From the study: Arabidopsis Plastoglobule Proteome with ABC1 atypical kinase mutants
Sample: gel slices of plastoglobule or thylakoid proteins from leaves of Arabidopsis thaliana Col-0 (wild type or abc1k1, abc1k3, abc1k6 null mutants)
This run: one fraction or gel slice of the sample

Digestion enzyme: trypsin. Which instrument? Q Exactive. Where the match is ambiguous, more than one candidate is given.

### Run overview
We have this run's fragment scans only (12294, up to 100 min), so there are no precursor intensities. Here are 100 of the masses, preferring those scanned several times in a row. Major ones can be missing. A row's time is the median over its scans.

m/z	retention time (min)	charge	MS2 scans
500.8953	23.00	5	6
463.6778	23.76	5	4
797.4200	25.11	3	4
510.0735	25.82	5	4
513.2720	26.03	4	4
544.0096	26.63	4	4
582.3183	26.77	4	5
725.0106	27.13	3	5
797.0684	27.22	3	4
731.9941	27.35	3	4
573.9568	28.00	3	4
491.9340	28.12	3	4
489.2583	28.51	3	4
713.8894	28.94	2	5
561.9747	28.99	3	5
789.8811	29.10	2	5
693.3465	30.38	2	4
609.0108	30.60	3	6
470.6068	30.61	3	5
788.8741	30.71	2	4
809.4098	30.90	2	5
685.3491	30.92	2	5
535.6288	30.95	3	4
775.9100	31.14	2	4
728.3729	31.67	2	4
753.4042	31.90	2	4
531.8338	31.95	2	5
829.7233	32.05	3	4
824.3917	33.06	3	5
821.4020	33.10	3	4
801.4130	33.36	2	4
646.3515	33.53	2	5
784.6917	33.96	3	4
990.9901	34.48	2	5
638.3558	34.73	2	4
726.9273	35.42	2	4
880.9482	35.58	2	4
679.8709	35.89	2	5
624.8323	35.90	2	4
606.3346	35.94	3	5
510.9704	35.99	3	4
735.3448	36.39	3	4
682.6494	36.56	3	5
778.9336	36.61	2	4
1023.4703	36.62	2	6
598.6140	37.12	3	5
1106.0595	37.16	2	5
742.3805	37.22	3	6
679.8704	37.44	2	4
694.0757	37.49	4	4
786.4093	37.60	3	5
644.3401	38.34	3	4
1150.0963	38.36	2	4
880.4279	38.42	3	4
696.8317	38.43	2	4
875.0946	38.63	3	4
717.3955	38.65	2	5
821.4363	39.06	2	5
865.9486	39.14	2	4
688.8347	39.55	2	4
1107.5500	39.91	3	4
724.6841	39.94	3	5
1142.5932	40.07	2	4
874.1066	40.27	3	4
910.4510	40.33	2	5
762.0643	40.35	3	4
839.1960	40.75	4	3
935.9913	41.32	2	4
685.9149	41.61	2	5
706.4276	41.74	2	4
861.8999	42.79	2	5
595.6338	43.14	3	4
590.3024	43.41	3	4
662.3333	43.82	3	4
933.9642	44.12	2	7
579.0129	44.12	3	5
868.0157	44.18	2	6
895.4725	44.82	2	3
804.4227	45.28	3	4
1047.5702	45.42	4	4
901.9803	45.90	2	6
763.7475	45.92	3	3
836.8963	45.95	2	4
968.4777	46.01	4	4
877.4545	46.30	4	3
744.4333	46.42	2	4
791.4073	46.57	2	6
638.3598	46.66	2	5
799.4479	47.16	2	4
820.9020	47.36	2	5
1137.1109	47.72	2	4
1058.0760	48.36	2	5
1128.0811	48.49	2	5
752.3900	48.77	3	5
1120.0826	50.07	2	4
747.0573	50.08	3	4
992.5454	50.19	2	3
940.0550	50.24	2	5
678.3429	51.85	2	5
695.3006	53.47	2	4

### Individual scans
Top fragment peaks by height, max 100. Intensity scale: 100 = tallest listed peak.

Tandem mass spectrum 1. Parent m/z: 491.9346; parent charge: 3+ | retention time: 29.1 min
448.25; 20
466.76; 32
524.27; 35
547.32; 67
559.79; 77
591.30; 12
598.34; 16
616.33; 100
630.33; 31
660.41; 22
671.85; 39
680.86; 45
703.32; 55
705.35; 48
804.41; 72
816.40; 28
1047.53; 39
Proposed peptide: LELADKVNVEESK
Conf.: 0.99
Also possible: nothing close
Source protein: Co-chaperone protein p23-1 (P23-1, Q8L7U4)
Interpreted peaks:
591.30,y5
705.35,y6
804.41,y7
466.76,y8^2
1047.53,y9
524.27,y9^2
559.79,y10^2
616.33,y11^2
680.86,y12^2
671.85,y12-H2O^2

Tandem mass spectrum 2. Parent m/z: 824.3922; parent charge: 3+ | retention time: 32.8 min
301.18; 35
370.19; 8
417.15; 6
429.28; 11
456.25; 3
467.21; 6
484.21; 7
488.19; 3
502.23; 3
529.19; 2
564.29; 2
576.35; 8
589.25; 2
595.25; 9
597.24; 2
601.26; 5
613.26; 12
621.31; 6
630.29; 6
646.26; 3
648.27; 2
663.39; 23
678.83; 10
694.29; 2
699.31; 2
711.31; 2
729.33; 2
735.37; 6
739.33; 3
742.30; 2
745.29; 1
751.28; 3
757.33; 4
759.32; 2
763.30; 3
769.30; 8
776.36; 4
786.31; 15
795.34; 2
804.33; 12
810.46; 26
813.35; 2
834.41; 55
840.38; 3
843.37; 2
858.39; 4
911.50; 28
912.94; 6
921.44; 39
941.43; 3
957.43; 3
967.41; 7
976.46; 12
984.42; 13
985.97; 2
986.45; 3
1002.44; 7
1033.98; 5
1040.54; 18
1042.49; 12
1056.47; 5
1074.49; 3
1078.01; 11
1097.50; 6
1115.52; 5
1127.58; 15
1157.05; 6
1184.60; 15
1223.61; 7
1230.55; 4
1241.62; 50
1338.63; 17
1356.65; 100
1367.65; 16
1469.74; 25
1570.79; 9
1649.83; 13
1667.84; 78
Proposed peptide: GTGTANQC[Propionamide]PTIDGGSETFSFKPGK
Conf.: 0.90
Also possible: nothing close
Source protein: Oxygen-evolving enhancer protein 1-1, chloroplastic (PSBO1, P23321)
Interpreted peaks:
301.18,y3
429.28,y4
576.35,y5
663.39,y6
810.46,y7
911.50,y8
456.25,y8^2
1040.54,y9
1127.58,y10
564.29,y10^2
1184.60,y11
1241.62,y12
621.31,y12^2
1356.65,y13
678.83,y13^2
1469.74,y14
735.37,y14^2
1570.79,y15
1667.84,y16
834.41,y16^2
921.44,y17^2
1042.49,y19^2
1078.01,y20^2
1157.05,y22^2
502.23,b6
630.29,b7
804.33,b8
1002.44,b10
1115.52,b11
1230.55,b12
1223.61,y12-H2O
1338.63,y13-H2O
1649.83,y16-H2O
912.94,y17-NH3^2
976.46,y18-H2O^2
1033.98,y19-NH3^2
484.21,b6-H2O
613.26,b7-NH3
984.42,b10-H2O
1097.50,b11-H2O

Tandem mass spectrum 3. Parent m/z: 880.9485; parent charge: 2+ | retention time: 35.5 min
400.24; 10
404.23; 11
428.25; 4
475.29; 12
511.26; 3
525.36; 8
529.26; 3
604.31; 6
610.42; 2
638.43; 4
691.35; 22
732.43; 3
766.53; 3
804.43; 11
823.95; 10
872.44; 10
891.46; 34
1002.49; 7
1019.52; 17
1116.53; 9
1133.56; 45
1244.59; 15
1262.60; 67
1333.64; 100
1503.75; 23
Proposed peptide: VSAGLAENQSLSEAWAK
Conf.: 0.99
Also possible: nothing close
Source protein: Photosystem II CP47 reaction center protein (psbB, P56777)
Interpreted peaks:
404.23,y3
604.31,y5
691.35,y6
804.43,y7
891.46,y8
1019.52,y9
1133.56,y10
1262.60,y11
1333.64,y12
1503.75,y14
428.25,b5
1002.49,y9-NH3
1244.59,y11-H2O
872.44,precursor-NH3^2

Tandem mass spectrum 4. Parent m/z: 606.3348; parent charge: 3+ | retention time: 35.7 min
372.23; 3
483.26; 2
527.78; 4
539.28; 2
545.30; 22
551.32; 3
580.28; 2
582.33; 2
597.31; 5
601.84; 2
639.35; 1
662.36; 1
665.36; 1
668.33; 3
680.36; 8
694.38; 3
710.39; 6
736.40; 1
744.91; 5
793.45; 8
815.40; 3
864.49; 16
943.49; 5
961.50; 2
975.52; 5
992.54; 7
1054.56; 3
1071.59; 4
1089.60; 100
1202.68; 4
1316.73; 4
Proposed peptide: AGTVTANIPQAIEEFKK
Conf.: 0.99
Also possible: nothing close
Source protein: Large ribosomal subunit protein uL1c (RPL1, Q9LY66)
Interpreted peaks:
551.32,y4
680.36,y5
793.45,y6
864.49,y7
992.54,y8
1089.60,y9
545.30,y9^2
1202.68,y10
601.84,y10^2
1316.73,y11
694.38,y12^2
744.91,y13^2
662.36,y5-H2O
975.52,y8-NH3
1071.59,y9-H2O
736.40,y13-NH3^2
483.26,b6-H2O
597.31,b7-H2O
710.39,b8-H2O
539.28,int(PQAIE)
668.33,int(PQAIEE)

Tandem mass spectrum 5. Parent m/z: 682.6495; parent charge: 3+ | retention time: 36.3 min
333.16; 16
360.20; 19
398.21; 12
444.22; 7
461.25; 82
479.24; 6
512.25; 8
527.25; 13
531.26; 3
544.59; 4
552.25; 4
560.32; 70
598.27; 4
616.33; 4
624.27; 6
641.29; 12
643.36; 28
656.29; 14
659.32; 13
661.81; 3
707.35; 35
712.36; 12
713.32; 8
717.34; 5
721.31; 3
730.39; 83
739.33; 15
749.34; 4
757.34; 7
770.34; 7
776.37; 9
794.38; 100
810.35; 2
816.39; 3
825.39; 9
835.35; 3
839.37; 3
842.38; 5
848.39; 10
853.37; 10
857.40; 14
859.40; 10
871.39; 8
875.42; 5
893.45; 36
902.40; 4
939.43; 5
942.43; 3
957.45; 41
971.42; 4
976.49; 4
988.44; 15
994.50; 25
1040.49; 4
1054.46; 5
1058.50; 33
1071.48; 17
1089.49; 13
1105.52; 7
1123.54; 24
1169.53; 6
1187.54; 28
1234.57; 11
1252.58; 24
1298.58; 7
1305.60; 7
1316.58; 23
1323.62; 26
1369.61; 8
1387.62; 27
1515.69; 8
Proposed peptide: AFNPTQAEETYSM[Oxidation]VTANR
Conf.: 0.99
Also possible: nothing close
Source protein: Photosystem II D2 protein (psbD, P56761)
Interpreted peaks:
360.20,y3
461.25,y4
560.32,y5
707.35,y6
794.38,y7
957.45,y8
1058.50,y9
1187.54,y10
1316.58,y11
1387.62,y12
1515.69,y13
857.40,y15^2
333.16,b3
531.26,b5
659.32,b6
859.40,b8
988.44,b9
1089.49,b10
444.22,y4-NH3
643.36,y6-CH4SO
730.39,y7-CH4SO
776.37,y7-H2O
893.45,y8-CH4SO
939.43,y8-H2O
994.50,y9-CH4SO
1040.49,y9-H2O
1123.54,y10-CH4SO
1169.53,y10-H2O
1252.58,y11-CH4SO
1298.58,y11-H2O
1323.62,y12-CH4SO
1369.61,y12-H2O
749.34,y13-H2O^2
848.39,y15-H2O^2
842.38,b8-NH3
971.42,b9-NH3
1071.48,b10-H2O
398.21,int(PTQA)
527.25,int(PTQAE)
656.29,int(PTQAEE)

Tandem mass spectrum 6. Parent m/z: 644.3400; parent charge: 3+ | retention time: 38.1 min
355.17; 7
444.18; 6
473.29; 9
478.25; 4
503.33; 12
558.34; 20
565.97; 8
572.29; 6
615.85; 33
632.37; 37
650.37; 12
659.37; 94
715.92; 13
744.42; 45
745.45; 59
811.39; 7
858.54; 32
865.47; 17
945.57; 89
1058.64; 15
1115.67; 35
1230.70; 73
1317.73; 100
Proposed peptide: AENEGLSDGLSLIEEVKK
Conf.: 0.99
Also possible: nothing close
Source protein: Thylakoid lumenal 29 kDa protein, chloroplastic (TL29, P82281)
Interpreted peaks:
503.33,y4
632.37,y5
745.45,y6
858.54,y7
945.57,y8
473.29,y8^2
1058.64,y9
1115.67,y10
558.34,y10^2
1230.70,y11
615.85,y11^2
1317.73,y12
659.37,y12^2
715.92,y13^2
744.42,y14^2
444.18,b4
650.37,y12-H2O^2

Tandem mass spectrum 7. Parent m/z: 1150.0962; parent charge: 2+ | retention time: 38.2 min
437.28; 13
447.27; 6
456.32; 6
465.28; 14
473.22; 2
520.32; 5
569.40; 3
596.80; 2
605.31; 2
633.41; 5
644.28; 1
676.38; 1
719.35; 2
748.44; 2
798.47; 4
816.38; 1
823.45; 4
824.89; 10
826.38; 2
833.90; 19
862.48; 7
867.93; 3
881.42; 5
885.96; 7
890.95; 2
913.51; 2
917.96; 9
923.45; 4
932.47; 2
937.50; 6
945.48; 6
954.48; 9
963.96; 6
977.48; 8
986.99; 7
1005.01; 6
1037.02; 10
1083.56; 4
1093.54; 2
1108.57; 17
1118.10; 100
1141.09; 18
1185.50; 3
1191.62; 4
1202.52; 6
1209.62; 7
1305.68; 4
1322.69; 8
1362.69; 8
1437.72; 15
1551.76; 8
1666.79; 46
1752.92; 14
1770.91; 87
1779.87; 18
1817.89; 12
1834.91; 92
Proposed peptide: IITHPNFNGNTLDNDIM[Oxidation]LIK
Conf.: 0.99
Also possible: nothing close
Source protein: Trypsin (P00761, Sus scrofa), a common contaminant
Interpreted peaks:
520.32,y4
633.41,y5
748.44,y6
862.48,y7
977.48,y8
1191.62,y10
1305.68,y11
1362.69,y12
1834.91,y16
917.96,y16^2
1037.02,y18^2
1093.54,y19^2
465.28,b4
676.38,b6
823.45,b7
937.50,b8
1108.57,b10
1209.62,b11
605.31,b11^2
1322.69,b12
1437.72,b13
719.35,b13^2
1551.76,b14
1666.79,b15
833.90,b15^2
1779.87,b16
963.96,b17^2
456.32,y4-CH4SO
569.40,y5-CH4SO
798.47,y7-CH4SO
913.51,y8-CH4SO
1770.91,y16-CH4SO
1817.89,y16-NH3
885.96,y16-CH4SO^2
1005.01,y18-CH4SO^2
447.27,b4-H2O
596.80,b11-NH3^2
824.89,b15-H2O^2
881.42,b16-H2O^2
1118.10,precursor-CH4SO^2
1141.09,precursor-H2O^2
644.28,int(PNFNGN)

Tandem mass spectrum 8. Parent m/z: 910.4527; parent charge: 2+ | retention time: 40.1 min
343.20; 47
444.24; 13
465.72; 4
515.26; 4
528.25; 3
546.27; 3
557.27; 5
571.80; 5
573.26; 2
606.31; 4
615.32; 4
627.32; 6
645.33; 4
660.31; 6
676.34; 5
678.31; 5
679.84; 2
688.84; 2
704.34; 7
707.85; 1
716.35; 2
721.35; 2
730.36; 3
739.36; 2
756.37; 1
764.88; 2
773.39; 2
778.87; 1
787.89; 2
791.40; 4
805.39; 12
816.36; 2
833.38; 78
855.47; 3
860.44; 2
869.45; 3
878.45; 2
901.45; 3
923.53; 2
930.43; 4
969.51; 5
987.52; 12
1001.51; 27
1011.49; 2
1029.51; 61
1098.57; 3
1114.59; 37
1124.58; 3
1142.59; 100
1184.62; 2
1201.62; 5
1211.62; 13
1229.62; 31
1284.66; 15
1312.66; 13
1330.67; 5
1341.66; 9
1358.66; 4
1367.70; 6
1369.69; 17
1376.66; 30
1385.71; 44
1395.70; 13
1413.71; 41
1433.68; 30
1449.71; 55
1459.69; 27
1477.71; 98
Proposed peptide: GIDRDFEPVLSM[Oxidation]TPLN
Conf.: 0.99
Also possible: nothing close
Source protein: Photosystem II CP43 reaction center protein (psbC, P56778)
Interpreted peaks:
343.20,y3
444.24,y4
678.31,y6
791.40,y7
987.52,y9
557.27,b5
704.34,b6
833.38,b7
930.43,b8
465.72,b8^2
1029.51,b9
515.26,b9^2
1142.59,b10
571.80,b10^2
1229.62,b11
615.32,b11^2
1376.66,b12
688.84,b12^2
1477.71,b13
739.36,b13^2
787.89,b14^2
573.26,y5-H2O
660.31,y6-H2O
773.39,y7-H2O
923.53,y9-CH4SO
969.51,y9-H2O
1098.57,y10-H2O
816.36,b7-NH3
1011.49,b9-H2O
1124.58,b10-H2O
1211.62,b11-H2O
606.31,b11-H2O^2
1312.66,b12-CH4SO
1358.66,b12-H2O
679.84,b12-H2O^2
1413.71,b13-CH4SO
1459.69,b13-H2O
730.36,b13-H2O^2
778.87,b14-H2O^2
676.34,a6
805.39,a7
1001.51,a9
1114.59,a10
1201.62,a11
1449.71,a13
878.45,precursor-CH4SO^2
901.45,precursor-H2O^2
645.33,int(PVLSM[Oxidation]T)

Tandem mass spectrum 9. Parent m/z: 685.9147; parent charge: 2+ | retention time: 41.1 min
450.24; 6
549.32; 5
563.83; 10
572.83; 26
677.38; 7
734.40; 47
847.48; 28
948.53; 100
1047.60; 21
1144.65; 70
Proposed peptide: LIPVTLGQVFQR
Conf.: 0.99
Also possible: nothing close
Source protein: Plastid-lipid-associated protein 6, chloroplastic (PAP6, Q9LW57)
Interpreted peaks:
549.32,y4
677.38,y5
734.40,y6
847.48,y7
948.53,y8
1047.60,y9
1144.65,y10
572.83,y10^2
563.83,y10-H2O^2

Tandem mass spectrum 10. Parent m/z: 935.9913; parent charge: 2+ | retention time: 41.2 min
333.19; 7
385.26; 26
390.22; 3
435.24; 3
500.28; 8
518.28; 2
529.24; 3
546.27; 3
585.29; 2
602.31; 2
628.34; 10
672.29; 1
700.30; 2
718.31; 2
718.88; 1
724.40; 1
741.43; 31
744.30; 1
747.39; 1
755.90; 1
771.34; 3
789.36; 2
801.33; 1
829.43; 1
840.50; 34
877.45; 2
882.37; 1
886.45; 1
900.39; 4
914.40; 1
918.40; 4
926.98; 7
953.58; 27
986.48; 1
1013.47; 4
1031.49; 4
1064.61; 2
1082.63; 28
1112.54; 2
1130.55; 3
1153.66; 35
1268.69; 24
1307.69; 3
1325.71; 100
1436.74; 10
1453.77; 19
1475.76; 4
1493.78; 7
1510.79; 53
Proposed peptide: VGGFGQGDAEIVLQDPLR
Conf.: 0.99
Also possible: nothing close
Source protein: Cytochrome f (petA, P56771)
Interpreted peaks:
385.26,y3
628.34,y5
741.43,y6
840.50,y7
953.58,y8
1082.63,y9
1153.66,y10
1268.69,y11
1325.71,y12
1453.77,y13
1510.79,y14
755.90,y14^2
829.43,y15^2
886.45,y17^2
546.27,b6
718.31,b8
789.36,b9
918.40,b10
1031.49,b11
1130.55,b12
724.40,y6-NH3
1064.61,y9-H2O
1307.69,y12-H2O
1436.74,y13-NH3
718.88,y13-NH3^2
1493.78,y14-NH3
747.39,y14-NH3^2
877.45,y17-H2O^2
529.24,b6-NH3
585.29,b7-H2O
771.34,b9-H2O
900.39,b10-H2O
1013.47,b11-H2O
1112.54,b12-H2O
926.98,precursor-H2O^2

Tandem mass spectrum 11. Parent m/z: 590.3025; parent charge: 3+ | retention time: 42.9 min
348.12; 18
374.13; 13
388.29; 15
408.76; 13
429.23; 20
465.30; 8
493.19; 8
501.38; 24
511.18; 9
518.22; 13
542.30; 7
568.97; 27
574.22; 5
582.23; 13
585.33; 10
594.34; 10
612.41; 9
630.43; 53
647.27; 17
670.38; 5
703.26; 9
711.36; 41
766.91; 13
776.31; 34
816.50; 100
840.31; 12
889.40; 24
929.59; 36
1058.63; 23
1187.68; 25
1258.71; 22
Proposed peptide: M[Oxidation]AEYAEELWELLKK
Conf.: 0.99
Also possible: nothing close
Source protein: Ferredoxin--NADP reductase, leaf isozyme 1, chloroplastic (LFNR1, Q9FKW6)
Interpreted peaks:
388.29,y3
501.38,y4
630.43,y5
816.50,y6
408.76,y6^2
929.59,y7
465.30,y7^2
1058.63,y8
1187.68,y9
594.34,y9^2
1258.71,y10
348.12,b3
511.18,b4
582.23,b5
840.31,b7
612.41,y5-H2O
585.33,y9-H2O^2
766.91,y12-H2O^2
647.27,b6-CH4SO
889.40,b8-CH4SO
568.97,precursor-CH4SO^3
542.30,int(LWEL)

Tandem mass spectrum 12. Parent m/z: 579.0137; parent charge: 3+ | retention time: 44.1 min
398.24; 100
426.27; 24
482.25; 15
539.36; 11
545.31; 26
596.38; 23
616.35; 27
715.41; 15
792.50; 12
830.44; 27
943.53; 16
Proposed peptide: IAQIIGPVLDVAFPPGK
Conf.: 0.99
Also possible: nothing close
Source protein: ATP synthase subunit beta, chloroplastic (atpB, P19366)
Interpreted peaks:
398.24,y4
545.31,y5
616.35,y6
715.41,y7
830.44,y8
943.53,y9
426.27,b4
539.36,b5
596.38,b6
792.50,b8

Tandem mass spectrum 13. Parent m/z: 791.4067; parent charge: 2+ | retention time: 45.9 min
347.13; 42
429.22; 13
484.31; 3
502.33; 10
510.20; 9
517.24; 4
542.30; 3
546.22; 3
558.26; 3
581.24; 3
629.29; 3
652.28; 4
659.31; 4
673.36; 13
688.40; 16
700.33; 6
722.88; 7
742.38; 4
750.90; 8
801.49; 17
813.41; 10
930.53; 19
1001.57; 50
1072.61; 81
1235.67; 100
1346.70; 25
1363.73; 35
Proposed peptide: M[Oxidation]AQYAAELWELLK
Conf.: 0.99
Also possible: nothing close
Source protein: Ferredoxin--NADP reductase, leaf isozyme 2, chloroplastic (LFNR2, Q8W493)
Interpreted peaks:
502.33,y4
688.40,y5
801.49,y6
930.53,y7
1001.57,y8
1072.61,y9
1235.67,y10
1363.73,y11
510.20,b4
581.24,b5
652.28,b6
484.31,y4-H2O
1346.70,y11-NH3
673.36,y11-H2O^2
517.24,b5-CH4SO
429.22,int(ELW)
542.30,int(LWEL)

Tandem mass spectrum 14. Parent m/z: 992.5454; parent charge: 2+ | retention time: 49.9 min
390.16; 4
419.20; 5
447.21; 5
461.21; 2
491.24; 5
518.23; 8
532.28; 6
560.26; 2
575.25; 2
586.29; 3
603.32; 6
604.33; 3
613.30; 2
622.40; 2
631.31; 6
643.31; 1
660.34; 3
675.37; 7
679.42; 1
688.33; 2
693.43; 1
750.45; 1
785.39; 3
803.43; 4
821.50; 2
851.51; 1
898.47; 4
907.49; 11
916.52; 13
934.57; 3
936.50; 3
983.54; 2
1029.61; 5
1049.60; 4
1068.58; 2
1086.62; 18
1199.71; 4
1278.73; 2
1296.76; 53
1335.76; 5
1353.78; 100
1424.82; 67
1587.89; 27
Proposed peptide: IGPEYAGPLGILQALADGTK
Conf.: 0.99
Also possible: nothing close
Source protein: NAD(P)H-quinone oxidoreductase subunit 1, chloroplastic (ndhA, Q37165)
Interpreted peaks:
491.24,y5
604.33,y6
675.37,y7
803.43,y8
916.52,y9
1086.62,y11
1199.71,y12
1296.76,y13
1353.78,y14
1424.82,y15
1587.89,y16
907.49,y18^2
631.31,b6
688.33,b7
785.39,b8
898.47,b9
1068.58,b11
1335.76,y14-H2O
613.30,b6-H2O
603.32,a6
660.34,a7
983.54,precursor-H2O^2
461.21,int(PEYA)
518.23,int(PEYAG)
622.40,int(PLGILQ)

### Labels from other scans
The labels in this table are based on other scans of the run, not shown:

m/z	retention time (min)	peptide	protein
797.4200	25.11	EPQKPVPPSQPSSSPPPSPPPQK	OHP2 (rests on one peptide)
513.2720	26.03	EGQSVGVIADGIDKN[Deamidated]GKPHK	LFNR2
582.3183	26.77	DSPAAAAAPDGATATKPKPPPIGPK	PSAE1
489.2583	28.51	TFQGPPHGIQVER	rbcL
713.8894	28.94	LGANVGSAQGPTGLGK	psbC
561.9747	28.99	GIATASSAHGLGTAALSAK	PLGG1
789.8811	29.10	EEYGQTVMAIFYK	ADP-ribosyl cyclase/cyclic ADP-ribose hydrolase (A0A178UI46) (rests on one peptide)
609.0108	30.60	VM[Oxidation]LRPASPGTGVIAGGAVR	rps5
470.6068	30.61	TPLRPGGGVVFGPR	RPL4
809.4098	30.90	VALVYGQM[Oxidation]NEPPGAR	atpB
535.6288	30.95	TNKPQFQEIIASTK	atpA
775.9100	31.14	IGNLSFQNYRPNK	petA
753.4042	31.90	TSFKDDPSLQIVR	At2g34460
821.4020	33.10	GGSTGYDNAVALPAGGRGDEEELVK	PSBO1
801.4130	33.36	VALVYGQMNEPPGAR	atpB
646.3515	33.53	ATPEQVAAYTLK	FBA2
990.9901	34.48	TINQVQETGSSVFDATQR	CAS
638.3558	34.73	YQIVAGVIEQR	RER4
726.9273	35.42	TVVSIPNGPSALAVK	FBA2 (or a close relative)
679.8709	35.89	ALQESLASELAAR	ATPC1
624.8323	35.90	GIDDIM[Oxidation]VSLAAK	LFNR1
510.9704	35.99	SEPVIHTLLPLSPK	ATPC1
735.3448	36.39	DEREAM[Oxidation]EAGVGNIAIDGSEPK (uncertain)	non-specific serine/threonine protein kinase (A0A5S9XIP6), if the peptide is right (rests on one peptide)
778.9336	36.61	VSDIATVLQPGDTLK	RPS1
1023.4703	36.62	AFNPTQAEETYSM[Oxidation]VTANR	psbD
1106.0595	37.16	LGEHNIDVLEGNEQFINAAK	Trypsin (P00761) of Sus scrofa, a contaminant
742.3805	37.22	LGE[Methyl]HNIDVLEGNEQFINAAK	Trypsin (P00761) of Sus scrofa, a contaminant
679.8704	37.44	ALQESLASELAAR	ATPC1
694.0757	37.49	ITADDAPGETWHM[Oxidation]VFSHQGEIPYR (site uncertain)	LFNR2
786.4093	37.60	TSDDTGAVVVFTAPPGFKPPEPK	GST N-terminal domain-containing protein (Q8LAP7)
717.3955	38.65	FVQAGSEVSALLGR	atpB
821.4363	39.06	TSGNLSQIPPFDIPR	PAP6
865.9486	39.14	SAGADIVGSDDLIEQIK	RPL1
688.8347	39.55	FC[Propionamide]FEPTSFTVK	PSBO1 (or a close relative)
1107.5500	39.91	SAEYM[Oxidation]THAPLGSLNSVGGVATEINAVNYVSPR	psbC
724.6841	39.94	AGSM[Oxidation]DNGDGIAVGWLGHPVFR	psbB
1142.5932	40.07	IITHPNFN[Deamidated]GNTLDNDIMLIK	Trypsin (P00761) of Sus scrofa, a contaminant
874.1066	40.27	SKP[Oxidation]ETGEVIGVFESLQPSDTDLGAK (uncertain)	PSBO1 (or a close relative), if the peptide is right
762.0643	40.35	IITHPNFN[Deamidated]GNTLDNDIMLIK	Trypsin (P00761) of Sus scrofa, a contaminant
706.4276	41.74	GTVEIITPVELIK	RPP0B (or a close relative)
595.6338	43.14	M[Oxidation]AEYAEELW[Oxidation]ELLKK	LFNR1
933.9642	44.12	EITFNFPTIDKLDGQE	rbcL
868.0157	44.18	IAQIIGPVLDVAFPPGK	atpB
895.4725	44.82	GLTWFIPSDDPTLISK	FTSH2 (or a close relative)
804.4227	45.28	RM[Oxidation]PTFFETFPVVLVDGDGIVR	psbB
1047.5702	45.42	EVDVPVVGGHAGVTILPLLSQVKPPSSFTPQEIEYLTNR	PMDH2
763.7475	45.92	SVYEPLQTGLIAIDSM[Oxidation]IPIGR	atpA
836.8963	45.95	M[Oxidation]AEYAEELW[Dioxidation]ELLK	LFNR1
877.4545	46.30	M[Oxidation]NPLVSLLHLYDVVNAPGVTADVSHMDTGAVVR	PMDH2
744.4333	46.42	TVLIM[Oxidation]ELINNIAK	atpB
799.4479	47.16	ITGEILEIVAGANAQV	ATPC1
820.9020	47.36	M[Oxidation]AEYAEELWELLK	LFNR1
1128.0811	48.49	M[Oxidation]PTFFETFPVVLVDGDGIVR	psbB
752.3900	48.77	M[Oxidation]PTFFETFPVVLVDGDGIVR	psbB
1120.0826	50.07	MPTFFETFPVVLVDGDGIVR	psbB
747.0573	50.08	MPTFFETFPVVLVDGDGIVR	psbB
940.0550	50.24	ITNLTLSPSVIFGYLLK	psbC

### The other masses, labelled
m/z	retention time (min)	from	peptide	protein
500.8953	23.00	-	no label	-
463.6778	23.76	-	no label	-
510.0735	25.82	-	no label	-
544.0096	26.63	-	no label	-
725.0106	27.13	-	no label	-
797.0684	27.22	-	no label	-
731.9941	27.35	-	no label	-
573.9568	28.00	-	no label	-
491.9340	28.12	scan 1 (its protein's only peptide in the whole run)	LELADKVNVEESK	P23-1 (rests on one peptide)
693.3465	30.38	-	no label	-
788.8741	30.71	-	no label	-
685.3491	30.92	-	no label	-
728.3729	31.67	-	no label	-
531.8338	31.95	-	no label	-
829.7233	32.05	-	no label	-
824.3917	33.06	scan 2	GTGTANQC[Propionamide]PTIDGGSETFSFKPGK	PSBO1
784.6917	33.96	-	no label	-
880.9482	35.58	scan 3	VSAGLAENQSLSEAWAK	psbB
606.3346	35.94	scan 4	AGTVTANIPQAIEEFKK	RPL1
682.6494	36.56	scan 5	AFNPTQAEETYSM[Oxidation]VTANR	psbD
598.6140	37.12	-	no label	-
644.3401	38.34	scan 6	AENEGLSDGLSLIEEVKK	TL29
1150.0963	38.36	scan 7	IITHPNFNGNTLDNDIM[Oxidation]LIK	Trypsin (P00761) of Sus scrofa, a contaminant
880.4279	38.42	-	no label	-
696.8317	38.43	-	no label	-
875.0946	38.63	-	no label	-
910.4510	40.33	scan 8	GIDRDFEPVLSM[Oxidation]TPLN	psbC
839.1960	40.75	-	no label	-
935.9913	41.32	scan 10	VGGFGQGDAEIVLQDPLR	petA
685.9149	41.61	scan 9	LIPVTLGQVFQR	PAP6
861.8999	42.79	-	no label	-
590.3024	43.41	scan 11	M[Oxidation]AEYAEELWELLKK	LFNR1
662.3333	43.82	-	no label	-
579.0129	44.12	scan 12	IAQIIGPVLDVAFPPGK	atpB
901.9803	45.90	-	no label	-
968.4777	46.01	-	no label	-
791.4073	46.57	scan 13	M[Oxidation]AQYAAELWELLK	LFNR2
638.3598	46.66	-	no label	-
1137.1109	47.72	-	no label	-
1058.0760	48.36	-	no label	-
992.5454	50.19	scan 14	IGPEYAGPLGILQALADGTK	ndhA
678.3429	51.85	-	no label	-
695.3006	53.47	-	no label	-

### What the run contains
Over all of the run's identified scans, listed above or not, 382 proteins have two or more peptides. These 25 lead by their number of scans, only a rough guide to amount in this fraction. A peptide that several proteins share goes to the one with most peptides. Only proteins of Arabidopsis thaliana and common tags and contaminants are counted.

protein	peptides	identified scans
Trypsin (P00761, Sus scrofa), a common contaminant	17	318
Oxygen-evolving enhancer protein 1-1, chloroplastic (PSBO1, P23321)	47	278
Cytochrome f (petA, P56771)	39	275
Photosystem II protein D1 (psbA, P83755)	13	193
Ferredoxin--NADP reductase, leaf isozyme 1, chloroplastic (LFNR1, Q9FKW6)	37	174
Ferredoxin--NADP reductase, leaf isozyme 2, chloroplastic (LFNR2, Q8W493)	28	149
ATP synthase subunit beta, chloroplastic (atpB, P19366)	25	87
Photosystem II CP47 reaction center protein (psbB, P56777)	14	85
Photosystem II CP43 reaction center protein (psbC, P56778)	20	83
Photosystem II D2 protein (psbD, P56761)	14	77
Malate dehydrogenase 2, peroxisomal (PMDH2, Q9ZP05)	19	72
Ribulose bisphosphate carboxylase large chain (rbcL, O03042)	24	70
Ribulose bisphosphate carboxylase/oxygenase activase, chloroplastic (RCA, P10896)	17	57
Fructose-bisphosphate aldolase 2, chloroplastic (FBA2, Q944G9)	17	53
ATP synthase subunit alpha, chloroplastic (atpA, P56757)	20	46
Large ribosomal subunit protein uL1c (RPL1, Q9LY66)	15	46
Calcium sensing receptor, chloroplastic (CAS, Q9FN48)	12	42
ATP synthase gamma chain 1, chloroplastic (ATPC1, Q01908)	10	38
Cysteine synthase, chloroplastic/chromoplastic (OASB, P47999)	17	37
Malate dehydrogenase 1, mitochondrial (At1g53240, Q9ZP06)	16	36
Phosphoglycerate kinase 1, chloroplastic (PGK1, Q9LD57)	20	34
Phosphoglycolate phosphatase 1B, chloroplastic (PGLP1B, P0DKC4)	15	31
Plastid-lipid-associated protein 6, chloroplastic (PAP6, Q9LW57)	12	31
Probable plastid-lipid-associated protein 1, chloroplastic (PAP1, O81439)	13	30
Thiamine thiazole synthase, chloroplastic (THI1, Q38814)	12	27